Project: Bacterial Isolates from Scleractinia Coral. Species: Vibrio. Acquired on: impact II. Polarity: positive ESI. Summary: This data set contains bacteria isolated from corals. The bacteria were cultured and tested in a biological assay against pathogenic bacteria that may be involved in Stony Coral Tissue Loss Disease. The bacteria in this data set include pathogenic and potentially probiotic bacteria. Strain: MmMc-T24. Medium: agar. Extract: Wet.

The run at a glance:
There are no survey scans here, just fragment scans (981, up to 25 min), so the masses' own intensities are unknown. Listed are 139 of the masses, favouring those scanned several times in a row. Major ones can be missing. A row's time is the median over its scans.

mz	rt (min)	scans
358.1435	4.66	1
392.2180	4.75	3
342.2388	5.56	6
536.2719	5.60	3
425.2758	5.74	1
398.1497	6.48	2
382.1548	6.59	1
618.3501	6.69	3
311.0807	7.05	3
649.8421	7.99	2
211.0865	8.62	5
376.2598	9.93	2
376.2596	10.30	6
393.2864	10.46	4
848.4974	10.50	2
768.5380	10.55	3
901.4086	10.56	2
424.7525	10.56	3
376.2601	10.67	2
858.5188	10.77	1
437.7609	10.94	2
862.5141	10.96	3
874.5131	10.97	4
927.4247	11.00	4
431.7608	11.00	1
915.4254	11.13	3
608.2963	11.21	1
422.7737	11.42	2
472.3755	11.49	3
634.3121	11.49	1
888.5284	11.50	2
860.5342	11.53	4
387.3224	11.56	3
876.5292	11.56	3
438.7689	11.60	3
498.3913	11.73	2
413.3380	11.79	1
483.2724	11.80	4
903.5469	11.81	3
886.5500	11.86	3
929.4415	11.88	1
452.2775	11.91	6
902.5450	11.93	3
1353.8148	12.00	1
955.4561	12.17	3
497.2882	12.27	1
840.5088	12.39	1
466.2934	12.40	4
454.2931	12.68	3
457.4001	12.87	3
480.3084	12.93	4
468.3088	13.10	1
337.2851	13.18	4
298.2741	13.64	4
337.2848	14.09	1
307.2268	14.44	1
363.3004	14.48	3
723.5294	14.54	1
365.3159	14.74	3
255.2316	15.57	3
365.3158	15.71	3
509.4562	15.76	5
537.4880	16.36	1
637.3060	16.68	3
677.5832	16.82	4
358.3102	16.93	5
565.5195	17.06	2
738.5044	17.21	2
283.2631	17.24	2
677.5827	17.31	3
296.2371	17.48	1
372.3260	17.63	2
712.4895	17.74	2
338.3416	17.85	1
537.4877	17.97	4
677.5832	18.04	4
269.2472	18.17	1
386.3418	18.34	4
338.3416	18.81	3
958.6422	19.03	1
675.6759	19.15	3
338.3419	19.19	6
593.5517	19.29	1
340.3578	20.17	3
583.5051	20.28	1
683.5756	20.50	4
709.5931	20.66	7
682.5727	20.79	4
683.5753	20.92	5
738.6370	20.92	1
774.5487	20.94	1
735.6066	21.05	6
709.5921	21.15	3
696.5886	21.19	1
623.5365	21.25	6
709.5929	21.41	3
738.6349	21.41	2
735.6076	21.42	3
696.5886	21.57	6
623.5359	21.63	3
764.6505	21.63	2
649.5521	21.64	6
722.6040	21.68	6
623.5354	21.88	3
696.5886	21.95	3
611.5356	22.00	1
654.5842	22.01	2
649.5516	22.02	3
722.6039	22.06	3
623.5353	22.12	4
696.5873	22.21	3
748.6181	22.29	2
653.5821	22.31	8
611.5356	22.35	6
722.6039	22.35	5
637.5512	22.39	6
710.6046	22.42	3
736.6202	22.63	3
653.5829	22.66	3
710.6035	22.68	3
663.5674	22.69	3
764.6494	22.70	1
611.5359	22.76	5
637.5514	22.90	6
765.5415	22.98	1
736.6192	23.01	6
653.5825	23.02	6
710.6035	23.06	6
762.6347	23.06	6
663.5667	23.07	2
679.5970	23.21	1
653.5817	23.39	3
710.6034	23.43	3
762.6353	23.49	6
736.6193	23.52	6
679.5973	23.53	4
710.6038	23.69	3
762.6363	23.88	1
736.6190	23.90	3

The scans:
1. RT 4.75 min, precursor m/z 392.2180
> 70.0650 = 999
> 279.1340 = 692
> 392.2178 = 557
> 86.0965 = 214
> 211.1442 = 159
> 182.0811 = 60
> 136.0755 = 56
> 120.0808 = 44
Tentatively Ile-Pro-Tyr, CCC(C)C(N)C(=O)N1CCCC1C(=O)NC(Cc1ccc(O)cc1)C(=O)O or a related isomer (C20H29N3O5, [M+H]+). Class: Carboxylic acids and derivatives.
Annotated peaks:
  70.0650 C4H8N+
  86.0965 C5H12N+
  120.0808 C8H10N+
  136.0755 C8H10NO+
  182.0811 C9H12NO3+
  211.1442 C11H19N2O2+
  279.1340 C14H19N2O4+
  392.2178 C20H30N3O5+ precursor
Chance of each structure for C20H29N3O5 [M+H]+:
  0.29 Ile-Pro-Tyr, CCC(C)C(N)C(=O)N1CCCC1C(=O)NC(Cc1ccc(O)cc1)C(=O)O
  0.15 Leu-Pro-Tyr, CC(C)CC(N)C(=O)N1CCCC1C(=O)NC(Cc1ccc(O)cc1)C(=O)O
  0.56 other

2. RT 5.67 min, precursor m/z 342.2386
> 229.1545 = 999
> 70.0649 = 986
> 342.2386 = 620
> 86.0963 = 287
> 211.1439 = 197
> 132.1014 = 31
Putatively diprotin A (C17H31N3O4, [M+H]+): C(=O)(O)C(NC(=O)C1CCCN1C(=O)C(N)C(C)CC)C(C)CC Regioisomers cannot be ruled out by MS2. Compound class: Organic acids and derivatives > Carboxylic acids and derivatives.
Annotated peaks:
  70.0649 C4H8N+
  86.0963 C5H12N+
  132.1014 C6H14NO2+
  211.1439 C11H19N2O2+
  229.1545 C11H21N2O3+
  342.2386 C17H32N3O4+ precursor

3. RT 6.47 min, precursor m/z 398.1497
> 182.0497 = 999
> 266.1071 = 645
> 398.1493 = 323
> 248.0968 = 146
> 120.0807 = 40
[M+H]+ of C16H23N5O5S, probably 2-Methylthioribosyl-trans-zeatin, CSc1nc(NCC=C(C)CO)c2ncn(C3OC(CO)C(O)C3O)c2n1.
Annotated peaks:
  182.0497 C6H8N5S+
  248.0968 C11H14N5S+
  266.1071 C11H16N5OS+ (*n1cnc2c(NCC=C(C)CO)nc(SC)nc21)
  398.1493 C16H24N5O5S+ precursor
Chance of each structure for C16H23N5O5S [M+H]+:
  0.70 2-Methylthioribosyl-trans-zeatin, CSc1nc(NCC=C(C)CO)c2ncn(C3OC(CO)C(O)C3O)c2n1
  0.30 other

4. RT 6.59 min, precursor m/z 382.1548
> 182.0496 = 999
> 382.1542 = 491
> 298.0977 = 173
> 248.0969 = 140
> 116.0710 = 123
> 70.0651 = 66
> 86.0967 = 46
Tentatively CSc1nc(NCC=C(C)C)c2ncn(C3OC(CO)C(O)C3O)c2n1 (C16H23N5O4S, [M+H]+).
Annotated peaks:
  70.0651 C4H8N+
  86.0967 C5H12N+
  116.0710 C5H10NO2+
  182.0496 C6H8N5S+
  248.0969 C11H14N5S+
  298.0977 C11H16N5O3S+
  382.1542 C16H24N5O4S+ precursor
Chance of each structure for C16H23N5O4S [M+H]+:
  0.53 CSc1nc(NCC=C(C)C)c2ncn(C3OC(CO)C(O)C3O)c2n1
  0.47 other

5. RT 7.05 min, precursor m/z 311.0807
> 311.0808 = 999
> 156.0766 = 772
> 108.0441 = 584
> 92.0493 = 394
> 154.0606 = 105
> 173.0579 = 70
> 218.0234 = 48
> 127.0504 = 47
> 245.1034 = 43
Putatively Sulfadimethoxine (C12H14N4O4S, [M+H]+): COc1cc(NS(=O)(=O)c2ccc(N)cc2)nc(OC)n1. Belongs to Benzenoids > Benzene and substituted derivatives.
Annotated peaks:
  92.0493 C6H6N+ (*c1ccc(N)cc1)
  108.0441 C6H6NO+
  127.0504 C5H7N2O2+
  154.0606 C6H8N3O2+ (*Nc1cc(OC)nc(OC)n1)
  156.0766 C6H10N3O2+ (*Nc1cc(OC)nc(OC)n1)
  218.0234 C6H8N3O4S+ (*S(=O)(=O)Nc1cc(OC)nc(OC)n1)
  245.1034 C12H13N4O2+
  311.0808 C12H15N4O4S+ precursor

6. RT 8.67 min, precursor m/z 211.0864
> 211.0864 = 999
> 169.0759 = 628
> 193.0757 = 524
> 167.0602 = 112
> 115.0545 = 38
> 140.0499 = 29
[M+H]+ of C13H10N2O, probably 1-acetyl beta carboline, CC(=O)c1nccc2c1[nH]c1ccccc12.
Annotated peaks:
  115.0545 C9H7+
  140.0499 C10H6N+
  167.0602 C11H7N2+
  169.0759 C11H9N2+
  193.0757 C13H9N2+
  211.0864 C13H11N2O+ precursor
Chance of each structure for C13H10N2O [M+H]+:
  0.74 1-acetyl beta carboline, CC(=O)c1nccc2c1[nH]c1ccccc12
  0.05 1-(3H-benzo[e]benzimidazol-2-yl)ethanone, CC(=O)c1nc2c(ccc3ccccc32)[nH]1
  0.21 other

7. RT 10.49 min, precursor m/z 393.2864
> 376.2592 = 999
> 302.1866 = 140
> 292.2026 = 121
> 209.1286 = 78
Tentatively CC(C)(C)C(=O)Nc1cc(NC(=O)C(C)(C)C)cc(NC(=O)C(C)(C)C)c1 (C21H33N3O3, [M+NH4]+). Class: Benzene and substituted derivatives.
Annotated peaks:
  209.1286 C11H17N2O2+
  292.2026 C16H26N3O2+
  302.1866 C19H26O3+•
  376.2592 C21H34N3O3+
Chance of each structure for C21H33N3O3 [M+NH4]+:
  0.65 CC(C)(C)C(=O)Nc1cc(NC(=O)C(C)(C)C)cc(NC(=O)C(C)(C)C)c1
  0.05 N-[3,5-bis(2-methylbutanoylamino)phenyl]-2-methylbutanamide, CCC(C)C(=O)Nc1cc(NC(=O)C(C)CC)cc(NC(=O)C(C)CC)c1
  0.30 other

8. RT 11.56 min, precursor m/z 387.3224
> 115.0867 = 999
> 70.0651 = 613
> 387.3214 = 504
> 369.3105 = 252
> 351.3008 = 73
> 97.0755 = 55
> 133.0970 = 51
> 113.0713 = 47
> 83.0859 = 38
[M+H]+ of C21H42N2O4. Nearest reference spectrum 3-hydroxyhexadecanoyl ornithine, CCCCCCCCCCCCCC(O)CC(=O)NC(CCCN)C(=O)O; the fit is partial, so an isomer is as likely. Branching and double-bond position are not determined by this spectrum.
Annotated peaks:
  70.0651 C4H8N+
  83.0859 C6H11+
  113.0713 C5H9N2O+
  115.0867 C5H11N2O+
  133.0970 C5H13N2O2+
  351.3008 C21H39N2O2+
  369.3105 C21H41N2O3+
  387.3214 C21H43N2O4+ precursor

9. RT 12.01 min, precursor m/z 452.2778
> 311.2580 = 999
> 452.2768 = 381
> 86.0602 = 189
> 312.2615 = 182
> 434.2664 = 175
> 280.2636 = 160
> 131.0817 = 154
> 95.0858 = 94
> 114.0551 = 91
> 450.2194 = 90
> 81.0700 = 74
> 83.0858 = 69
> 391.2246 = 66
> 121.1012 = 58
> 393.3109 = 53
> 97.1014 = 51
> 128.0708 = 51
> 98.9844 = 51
LPE 16:1, C21H42NO7P, [M+H]+; lysophosphatidylethanolamine by its class-specific fragments.
Annotated peaks:
  81.0700 C6H9+
  83.0858 C6H11+
  86.0602 C4H8NO+
  95.0858 C7H11+
  97.1014 C7H13+
  98.9844 H4O4P+
  114.0551 C5H8NO2+
  121.1012 C9H13+
  128.0708 C6H10NO2+
  280.2636 C18H34NO+
  311.2580 C19H35O3+
  391.2246 C19H36O6P+
  434.2664 C21H41NO6P+
  452.2768 C21H43NO7P+ precursor

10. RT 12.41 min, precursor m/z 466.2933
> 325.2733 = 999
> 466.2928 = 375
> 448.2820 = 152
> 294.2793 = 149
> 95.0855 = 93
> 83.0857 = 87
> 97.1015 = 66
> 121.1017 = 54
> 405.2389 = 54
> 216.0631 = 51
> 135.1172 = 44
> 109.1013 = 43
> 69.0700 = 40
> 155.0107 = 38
Fragments are those of a lysophosphatidylethanolamine. Mass fits LPE 17:1, C22H44NO7P, as [M+H]+. Double-bond position and branching are not determined.
Annotated peaks:
  69.0700 C5H9+
  83.0857 C6H11+
  95.0855 C7H11+
  97.1015 C7H13+
  109.1013 C8H13+
  121.1017 C9H13+
  135.1172 C10H15+
  216.0631 C5H15NO6P+
  294.2793 C19H36NO+
  325.2733 C20H37O3+
  405.2389 C20H38O6P+
  448.2820 C22H43NO6P+
  466.2928 C22H45NO7P+ precursor

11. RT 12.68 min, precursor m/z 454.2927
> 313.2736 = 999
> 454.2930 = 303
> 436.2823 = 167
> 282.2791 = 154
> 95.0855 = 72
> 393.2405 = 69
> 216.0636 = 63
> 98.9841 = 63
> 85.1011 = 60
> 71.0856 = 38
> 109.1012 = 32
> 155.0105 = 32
LPE 16:0, C21H44NO7P, [M+H]+; lysophosphatidylethanolamine by its class-specific fragments. Branching and the place of the chain on the backbone are not determined.
Annotated peaks:
  85.1011 C6H13+
  95.0855 C7H11+
  98.9841 H4O4P+
  216.0636 C5H15NO6P+
  282.2791 C18H36NO+
  313.2736 C19H37O3+
  393.2405 C19H38O6P+
  436.2823 C21H43NO6P+
  454.2930 C21H45NO7P+ precursor

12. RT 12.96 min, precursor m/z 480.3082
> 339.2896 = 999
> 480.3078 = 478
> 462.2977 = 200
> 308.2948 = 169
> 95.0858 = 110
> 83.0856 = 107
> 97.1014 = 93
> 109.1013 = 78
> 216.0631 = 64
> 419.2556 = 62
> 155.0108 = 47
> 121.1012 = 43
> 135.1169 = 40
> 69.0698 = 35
Fragments are those of a lysophosphatidylethanolamine. Mass fits LPE 18:1, C23H46NO7P, as [M+H]+. Double-bond position and branching are not determined.
Annotated peaks:
  83.0856 C6H11+
  95.0858 C7H11+
  97.1014 C7H13+
  109.1013 C8H13+
  121.1012 C9H13+
  135.1169 C10H15+
  155.0108 C3H8O5P+
  216.0631 C5H15NO6P+
  308.2948 C20H38NO+
  339.2896 C21H39O3+
  419.2556 C21H40O6P+
  462.2977 C23H45NO6P+
  480.3078 C23H47NO7P+ precursor

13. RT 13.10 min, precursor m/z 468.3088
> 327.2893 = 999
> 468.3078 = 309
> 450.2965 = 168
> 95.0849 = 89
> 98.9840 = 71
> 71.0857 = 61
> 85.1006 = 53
Lipid: LPE 17:0 (C22H46NO7P, [M+H]+). The spectrum gives chain length, not branching or attachment site.
Annotated peaks:
  71.0857 C5H11+
  85.1006 C6H13+
  95.0849 C7H11+
  98.9840 H4O4P+
  327.2893 C20H39O3+
  450.2965 C22H45NO6P+
  468.3078 C22H47NO7P+ precursor

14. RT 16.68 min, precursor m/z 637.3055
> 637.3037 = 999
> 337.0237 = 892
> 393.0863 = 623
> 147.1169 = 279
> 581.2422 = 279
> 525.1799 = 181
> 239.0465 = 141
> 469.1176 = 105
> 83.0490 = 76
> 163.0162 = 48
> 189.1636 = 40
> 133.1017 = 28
Tentatively CC(C)(C)c1ccc(OP2(=O)OCC3(CO2)COP(=O)(Oc2ccc(C(C)(C)C)cc2C(C)(C)C)OC3)c(C(C)(C)C)c1 (C33H50O8P2, [M+H]+).
Annotated peaks:
  83.0490 C5H7O+
  147.1169 C11H15+
  163.0162 C5H8O4P+
  189.1636 C14H21+
  239.0465 C11H12O4P+
  337.0237 C11H15O8P2+
  393.0863 C15H23O8P2+
  469.1176 C21H27O8P2+
  525.1799 C25H35O8P2+
  581.2422 C29H43O8P2+
  637.3037 C33H51O8P2+ precursor
Chance of each structure for C33H50O8P2 [M+H]+:
  0.64 CC(C)(C)c1ccc(OP2(=O)OCC3(CO2)COP(=O)(Oc2ccc(C(C)(C)C)cc2C(C)(C)C)OC3)c(C(C)(C)C)c1
  0.36 other

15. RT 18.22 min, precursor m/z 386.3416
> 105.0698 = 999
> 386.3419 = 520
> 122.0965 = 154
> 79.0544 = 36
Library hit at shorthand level: FA 18:1 amide of phenethylamine | C26H43NO | [M+H]+. The chain is known only by its carbons and double bonds. (N-acyl amide).
Annotated peaks:
  79.0544 C6H7+
  105.0698 C8H9+
  122.0965 C8H12N+
  386.3419 C26H44NO+ precursor

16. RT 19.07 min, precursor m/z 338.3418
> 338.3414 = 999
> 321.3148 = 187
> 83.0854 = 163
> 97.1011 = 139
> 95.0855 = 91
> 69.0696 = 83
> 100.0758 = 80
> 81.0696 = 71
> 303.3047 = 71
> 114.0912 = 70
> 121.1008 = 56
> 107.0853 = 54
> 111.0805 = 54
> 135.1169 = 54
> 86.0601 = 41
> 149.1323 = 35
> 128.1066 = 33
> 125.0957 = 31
[M+H]+ of C22H43NO. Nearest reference: FA 22:1 amide; the fit is partial. Class: fatty acid amide.
Annotated peaks:
  81.0696 C6H9+
  83.0854 C6H11+
  86.0601 C4H8NO+
  95.0855 C7H11+
  97.1011 C7H13+
  100.0758 C5H10NO+
  107.0853 C8H11+
  111.0805 C7H11O+
  114.0912 C6H12NO+
  121.1008 C9H13+
  125.0957 C8H13O+
  128.1066 C7H14NO+
  135.1169 C10H15+
  149.1323 C11H17+
  303.3047 C22H39+
  321.3148 C22H41O+
  338.3414 C22H44NO+ precursor

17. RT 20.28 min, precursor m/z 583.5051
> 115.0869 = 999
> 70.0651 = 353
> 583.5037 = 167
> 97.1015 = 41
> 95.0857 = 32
Tentatively 5-amino-2-(9-dodecanoyloxyheptadecanoylamino)pentanoic acid, CCCCCCCCCCCC(=O)OC(CCCCCCCC)CCCCCCCC(=O)NC(CCCN)C(=O)O or a related isomer (C34H66N2O5, [M+H]+). Class: Carboxylic acids and derivatives.
Annotated peaks:
  70.0651 C4H8N+
  97.1015 C7H13+
  115.0869 C5H11N2O+
  583.5037 C34H67N2O5+ precursor
Chance of each structure for C34H66N2O5 [M+H]+:
  0.05 5-amino-2-(9-dodecanoyloxyheptadecanoylamino)pentanoic acid, CCCCCCCCCCCC(=O)OC(CCCCCCCC)CCCCCCCC(=O)NC(CCCN)C(=O)O
  0.05 5-amino-2-(8-tridecanoyloxyhexadecanoylamino)pentanoic acid, CCCCCCCCCCCCC(=O)OC(CCCCCCCC)CCCCCCC(=O)NC(CCCN)C(=O)O
  0.05 5-amino-2-(9-decanoyloxynonadecanoylamino)pentanoic acid, CCCCCCCCCCC(CCCCCCCC(=O)NC(CCCN)C(=O)O)OC(=O)CCCCCCCCC
  0.04 5-amino-2-(9-undecanoyloxyoctadecanoylamino)pentanoic acid, CCCCCCCCCCC(=O)OC(CCCCCCCCC)CCCCCCCC(=O)NC(CCCN)C(=O)O
  0.81 other

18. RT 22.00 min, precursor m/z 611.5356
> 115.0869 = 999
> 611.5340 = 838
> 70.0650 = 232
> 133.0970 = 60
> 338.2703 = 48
Tentatively 5-amino-2-(9-decanoyloxyhenicosanoylamino)pentanoic acid, CCCCCCCCCCCCC(CCCCCCCC(=O)NC(CCCN)C(=O)O)OC(=O)CCCCCCCCC or a related isomer (C36H70N2O5, [M+H]+). Class: Carboxylic acids and derivatives.
Annotated peaks:
  70.0650 C4H8N+
  115.0869 C5H11N2O+
  133.0970 C5H13N2O2+
  611.5340 C36H71N2O5+ precursor
Chance of each structure for C36H70N2O5 [M+H]+:
  0.21 5-amino-2-(9-decanoyloxyhenicosanoylamino)pentanoic acid, CCCCCCCCCCCCC(CCCCCCCC(=O)NC(CCCN)C(=O)O)OC(=O)CCCCCCCCC
  0.10 5-amino-2-(7-henicosanoyloxydecanoylamino)pentanoic acid, CCCCCCCCCCCCCCCCCCCCC(=O)OC(CCC)CCCCCC(=O)NC(CCCN)C(=O)O
  0.09 5-amino-2-(9-undecanoyloxyicosanoylamino)pentanoic acid, CCCCCCCCCCCC(CCCCCCCC(=O)NC(CCCN)C(=O)O)OC(=O)CCCCCCCCCC
  0.08 5-amino-2-(9-dodecanoyloxynonadecanoylamino)pentanoic acid, CCCCCCCCCCCC(=O)OC(CCCCCCCCCC)CCCCCCCC(=O)NC(CCCN)C(=O)O
  0.07 5-amino-2-(9-tridecanoyloxyoctadecanoylamino)pentanoic acid, CCCCCCCCCCCCC(=O)OC(CCCCCCCCC)CCCCCCCC(=O)NC(CCCN)C(=O)O
  0.45 other

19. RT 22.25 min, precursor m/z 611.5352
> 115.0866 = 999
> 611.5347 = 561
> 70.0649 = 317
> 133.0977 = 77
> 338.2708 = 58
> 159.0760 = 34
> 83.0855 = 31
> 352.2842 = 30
Likely formula C36H70N2O5 ([M+H]+, ion C36H71N2O5+). Class: Carboxylic acids and derivatives.
Annotated peaks:
  70.0649 C4H8N+
  115.0866 C5H11N2O+
  133.0977 C5H13N2O2+
  611.5347 C36H71N2O5+ precursor
Chance of each structure for C36H70N2O5 [M+H]+:
  0.09 CCCCCCCCCCCCCCCC(=O)OC(CCCCCCC)CCCCCCC(=O)NC(CCCN)C(=O)O
  0.06 CCCCCCCCCCCCCCCC(=O)OC(CCCCCCCCCCCC)CC(=O)NC(CCCN)C(=O)O (in silico)
  0.85 other

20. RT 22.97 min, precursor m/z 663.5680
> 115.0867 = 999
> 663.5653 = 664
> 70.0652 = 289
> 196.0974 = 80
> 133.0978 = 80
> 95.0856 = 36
Tentatively CCCCCCCC=CCCCCCCCC(=O)OC(C=CCCCCCCCC)CCCCCCC(=O)NC(CCCN)C(=O)O or a related isomer (C40H74N2O5, [M+H]+).
Annotated peaks:
  70.0652 C4H8N+
  115.0867 C5H11N2O+
  133.0978 C5H13N2O2+
  196.0974 C10H14NO3+
  663.5653 C40H75N2O5+ precursor
Chance of each structure for C40H74N2O5 [M+H]+:
  0.09 CCCCCCCC=CCCCCCCCC(=O)OC(C=CCCCCCCCC)CCCCCCC(=O)NC(CCCN)C(=O)O
  0.07 CCCCCC=CCC=CCCCCCCCC(=O)OC(CCCCCCCC)CCCCCCCC(=O)NC(CCCN)C(=O)O
  0.06 CCCCC=CCC=CC(CCCCCCC(=O)NC(CCCN)C(=O)O)OC(=O)CCCCCCCCCCCCCCCCC
  0.06 CCCCCC=CCC=CCCCCCCCCCC(=O)OC(CCCCCCC)CCCCCCC(=O)NC(CCCN)C(=O)O
  0.05 CCCCCCC=CCC=CCCCCCCCC(=O)OC(CCCCCCCC)CCCCCCC(=O)NC(CCCN)C(=O)O
  0.67 other

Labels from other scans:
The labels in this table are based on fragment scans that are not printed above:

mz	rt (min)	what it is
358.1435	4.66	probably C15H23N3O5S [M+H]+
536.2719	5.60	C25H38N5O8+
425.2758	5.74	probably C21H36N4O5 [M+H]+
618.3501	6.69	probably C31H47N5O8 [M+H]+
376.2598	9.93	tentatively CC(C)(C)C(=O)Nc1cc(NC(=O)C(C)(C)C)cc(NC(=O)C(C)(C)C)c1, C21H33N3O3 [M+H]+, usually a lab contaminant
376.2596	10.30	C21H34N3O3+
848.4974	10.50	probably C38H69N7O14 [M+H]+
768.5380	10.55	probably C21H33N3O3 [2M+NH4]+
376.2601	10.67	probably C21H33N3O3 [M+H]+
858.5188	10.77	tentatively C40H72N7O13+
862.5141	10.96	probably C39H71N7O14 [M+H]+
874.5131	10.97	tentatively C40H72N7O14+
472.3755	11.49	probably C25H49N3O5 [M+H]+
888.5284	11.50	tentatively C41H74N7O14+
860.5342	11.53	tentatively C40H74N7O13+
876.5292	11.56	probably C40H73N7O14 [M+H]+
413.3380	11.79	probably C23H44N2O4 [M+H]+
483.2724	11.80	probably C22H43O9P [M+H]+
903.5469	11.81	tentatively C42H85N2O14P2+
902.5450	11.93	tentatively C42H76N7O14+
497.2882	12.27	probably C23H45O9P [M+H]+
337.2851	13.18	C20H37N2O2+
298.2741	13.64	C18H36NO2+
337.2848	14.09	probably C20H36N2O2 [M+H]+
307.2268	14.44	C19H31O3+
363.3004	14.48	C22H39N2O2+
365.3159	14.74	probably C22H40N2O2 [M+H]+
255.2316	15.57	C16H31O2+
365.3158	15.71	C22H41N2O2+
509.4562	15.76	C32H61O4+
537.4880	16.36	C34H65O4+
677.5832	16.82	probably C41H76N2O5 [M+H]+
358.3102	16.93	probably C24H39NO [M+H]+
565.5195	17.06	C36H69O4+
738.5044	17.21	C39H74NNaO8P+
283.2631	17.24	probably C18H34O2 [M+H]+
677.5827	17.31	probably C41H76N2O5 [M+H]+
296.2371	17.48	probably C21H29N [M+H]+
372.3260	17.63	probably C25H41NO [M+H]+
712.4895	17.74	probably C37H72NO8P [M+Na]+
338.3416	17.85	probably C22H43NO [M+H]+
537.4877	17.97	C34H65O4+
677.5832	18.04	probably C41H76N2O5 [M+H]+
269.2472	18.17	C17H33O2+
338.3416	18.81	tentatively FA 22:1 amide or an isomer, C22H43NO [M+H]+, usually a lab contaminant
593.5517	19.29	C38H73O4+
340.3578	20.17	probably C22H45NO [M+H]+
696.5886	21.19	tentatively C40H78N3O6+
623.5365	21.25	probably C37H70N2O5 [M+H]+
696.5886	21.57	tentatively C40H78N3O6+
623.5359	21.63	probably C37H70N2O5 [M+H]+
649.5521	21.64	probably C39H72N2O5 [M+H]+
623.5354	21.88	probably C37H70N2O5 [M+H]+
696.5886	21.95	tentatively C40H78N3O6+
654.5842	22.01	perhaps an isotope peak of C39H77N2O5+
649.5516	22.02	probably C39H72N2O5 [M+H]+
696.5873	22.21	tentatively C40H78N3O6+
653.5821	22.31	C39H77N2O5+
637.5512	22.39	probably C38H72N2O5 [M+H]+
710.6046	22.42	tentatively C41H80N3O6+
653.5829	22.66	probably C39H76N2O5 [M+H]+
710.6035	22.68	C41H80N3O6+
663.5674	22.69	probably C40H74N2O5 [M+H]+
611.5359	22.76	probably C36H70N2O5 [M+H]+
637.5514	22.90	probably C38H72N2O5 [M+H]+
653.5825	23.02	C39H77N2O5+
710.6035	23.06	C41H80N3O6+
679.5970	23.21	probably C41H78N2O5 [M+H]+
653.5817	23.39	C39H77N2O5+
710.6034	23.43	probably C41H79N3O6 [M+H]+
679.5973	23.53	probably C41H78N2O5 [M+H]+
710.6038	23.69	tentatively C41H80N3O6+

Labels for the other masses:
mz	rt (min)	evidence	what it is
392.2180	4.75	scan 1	tentatively Ile-Pro-Tyr or an isomer, C20H29N3O5 [M+H]+
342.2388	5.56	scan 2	putatively diprotin A or an isomer, C17H31N3O4 [M+H]+
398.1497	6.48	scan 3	likely 2-Methylthioribosyl-trans-zeatin, C16H23N5O5S [M+H]+
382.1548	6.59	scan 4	tentatively CSc1nc(NCC=C(C)C)c2ncn(C3OC(CO)C(O)C3O)c2n1, C16H23N5O4S [M+H]+
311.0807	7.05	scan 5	putatively Sulfadimethoxine, C12H14N4O4S [M+H]+, often an added standard
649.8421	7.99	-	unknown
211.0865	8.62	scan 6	likely 1-acetyl beta carboline, C13H10N2O [M+H]+
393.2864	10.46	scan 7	tentatively CC(C)(C)C(=O)Nc1cc(NC(=O)C(C)(C)C)cc(NC(=O)C(C)(C)C)c1, C21H33N3O3 [M+NH4]+, usually a lab contaminant
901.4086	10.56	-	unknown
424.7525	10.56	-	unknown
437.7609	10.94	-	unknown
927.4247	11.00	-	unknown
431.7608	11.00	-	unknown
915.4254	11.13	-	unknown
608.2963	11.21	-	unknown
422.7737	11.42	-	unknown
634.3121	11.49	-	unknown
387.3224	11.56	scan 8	tentatively 3-hydroxyhexadecanoyl ornithine or an isomer, C21H42N2O4 [M+H]+
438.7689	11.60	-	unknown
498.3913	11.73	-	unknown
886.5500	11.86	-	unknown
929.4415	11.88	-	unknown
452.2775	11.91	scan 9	LPE 16:1, C21H42NO7P [M+H]+
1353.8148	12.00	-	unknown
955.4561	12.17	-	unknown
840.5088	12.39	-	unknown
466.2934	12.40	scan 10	LPE 17:1, C22H44NO7P [M+H]+
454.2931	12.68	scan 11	LPE 16:0, C21H44NO7P [M+H]+
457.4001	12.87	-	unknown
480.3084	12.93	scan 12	LPE 18:1, C23H46NO7P [M+H]+
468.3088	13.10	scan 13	LPE 17:0, C22H46NO7P [M+H]+
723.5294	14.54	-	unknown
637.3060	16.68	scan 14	tentatively CC(C)(C)c1ccc(OP2(=O)OCC3(CO2)COP(=O)(Oc2ccc(C(C)(C)C)cc2C(C)(C)C)OC3)c(C(C)(C)C)c1, C33H50O8P2 [M+H]+, usually a lab contaminant
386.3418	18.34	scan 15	putatively FA 18:1 amide of phenethylamine, C26H43NO [M+H]+
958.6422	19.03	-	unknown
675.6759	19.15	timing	probably [2M+H]+ of the molecule that gives 338.3419 (tentatively FA 22:1 amide or an isomer), usually a lab contaminant
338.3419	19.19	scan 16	tentatively FA 22:1 amide or an isomer, C22H43NO [M+H]+, usually a lab contaminant
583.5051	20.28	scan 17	tentatively 5-amino-2-(9-dodecanoyloxyheptadecanoylamino)pentanoic acid or an isomer, C34H66N2O5 [M+H]+
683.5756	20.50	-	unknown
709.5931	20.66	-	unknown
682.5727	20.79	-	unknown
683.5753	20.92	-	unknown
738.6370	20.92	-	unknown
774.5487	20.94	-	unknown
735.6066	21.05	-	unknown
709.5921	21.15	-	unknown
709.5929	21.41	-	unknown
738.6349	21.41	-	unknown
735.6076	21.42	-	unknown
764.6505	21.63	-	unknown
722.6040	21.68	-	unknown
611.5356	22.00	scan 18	tentatively 5-amino-2-(9-decanoyloxyhenicosanoylamino)pentanoic acid or an isomer, C36H70N2O5 [M+H]+
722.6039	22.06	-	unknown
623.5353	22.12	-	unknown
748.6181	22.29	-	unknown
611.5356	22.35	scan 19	probably C36H70N2O5 [M+H]+
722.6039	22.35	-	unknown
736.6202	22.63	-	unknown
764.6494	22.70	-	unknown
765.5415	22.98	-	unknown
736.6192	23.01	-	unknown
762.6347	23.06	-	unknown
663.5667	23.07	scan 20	tentatively CCCCCCCC=CCCCCCCCC(=O)OC(C=CCCCCCCCC)CCCCCCC(=O)NC(CCCN)C(=O)O or an isomer, C40H74N2O5 [M+H]+
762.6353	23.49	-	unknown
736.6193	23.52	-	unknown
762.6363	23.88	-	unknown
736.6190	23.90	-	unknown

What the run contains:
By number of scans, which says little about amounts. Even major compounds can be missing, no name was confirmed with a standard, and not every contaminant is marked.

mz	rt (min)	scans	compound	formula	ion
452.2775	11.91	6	LPE 16:1	C21H42NO7P	[M+H]+
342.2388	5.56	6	putatively diprotin A or an isomer	C17H31N3O4	[M+H]+
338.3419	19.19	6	tentatively FA 22:1 amide or an isomer, usually a lab contaminant	C22H43NO	[M+H]+
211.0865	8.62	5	likely 1-acetyl beta carboline	C13H10N2O	[M+H]+
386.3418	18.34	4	putatively FA 18:1 amide of phenethylamine	C26H43NO	[M+H]+
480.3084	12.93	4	LPE 18:1	C23H46NO7P	[M+H]+
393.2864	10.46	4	tentatively CC(C)(C)C(=O)Nc1cc(NC(=O)C(C)(C)C)cc(NC(=O)C(C)(C)C)c1, usually a lab contaminant	C21H33N3O3	[M+NH4]+
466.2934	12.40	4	LPE 17:1	C22H44NO7P	[M+H]+
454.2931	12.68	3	LPE 16:0	C21H44NO7P	[M+H]+
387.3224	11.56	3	tentatively 3-hydroxyhexadecanoyl ornithine or an isomer	C21H42N2O4	[M+H]+
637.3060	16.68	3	tentatively CC(C)(C)c1ccc(OP2(=O)OCC3(CO2)COP(=O)(Oc2ccc(C(C)(C)C)cc2C(C)(C)C)OC3)c(C(C)(C)C)c1, usually a lab contaminant	C33H50O8P2	[M+H]+
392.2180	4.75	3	tentatively Ile-Pro-Tyr or an isomer	C20H29N3O5	[M+H]+
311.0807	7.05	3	putatively Sulfadimethoxine, often an added standard	C12H14N4O4S	[M+H]+
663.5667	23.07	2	tentatively CCCCCCCC=CCCCCCCCC(=O)OC(C=CCCCCCCCC)CCCCCCC(=O)NC(CCCN)C(=O)O or an isomer	C40H74N2O5	[M+H]+
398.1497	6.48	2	likely 2-Methylthioribosyl-trans-zeatin	C16H23N5O5S	[M+H]+
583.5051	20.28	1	tentatively 5-amino-2-(9-dodecanoyloxyheptadecanoylamino)pentanoic acid or an isomer	C34H66N2O5	[M+H]+
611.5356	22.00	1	tentatively 5-amino-2-(9-decanoyloxyhenicosanoylamino)pentanoic acid or an isomer	C36H70N2O5	[M+H]+
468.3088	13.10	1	LPE 17:0	C22H46NO7P	[M+H]+
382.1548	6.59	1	tentatively CSc1nc(NCC=C(C)C)c2ncn(C3OC(CO)C(O)C3O)c2n1	C16H23N5O4S	[M+H]+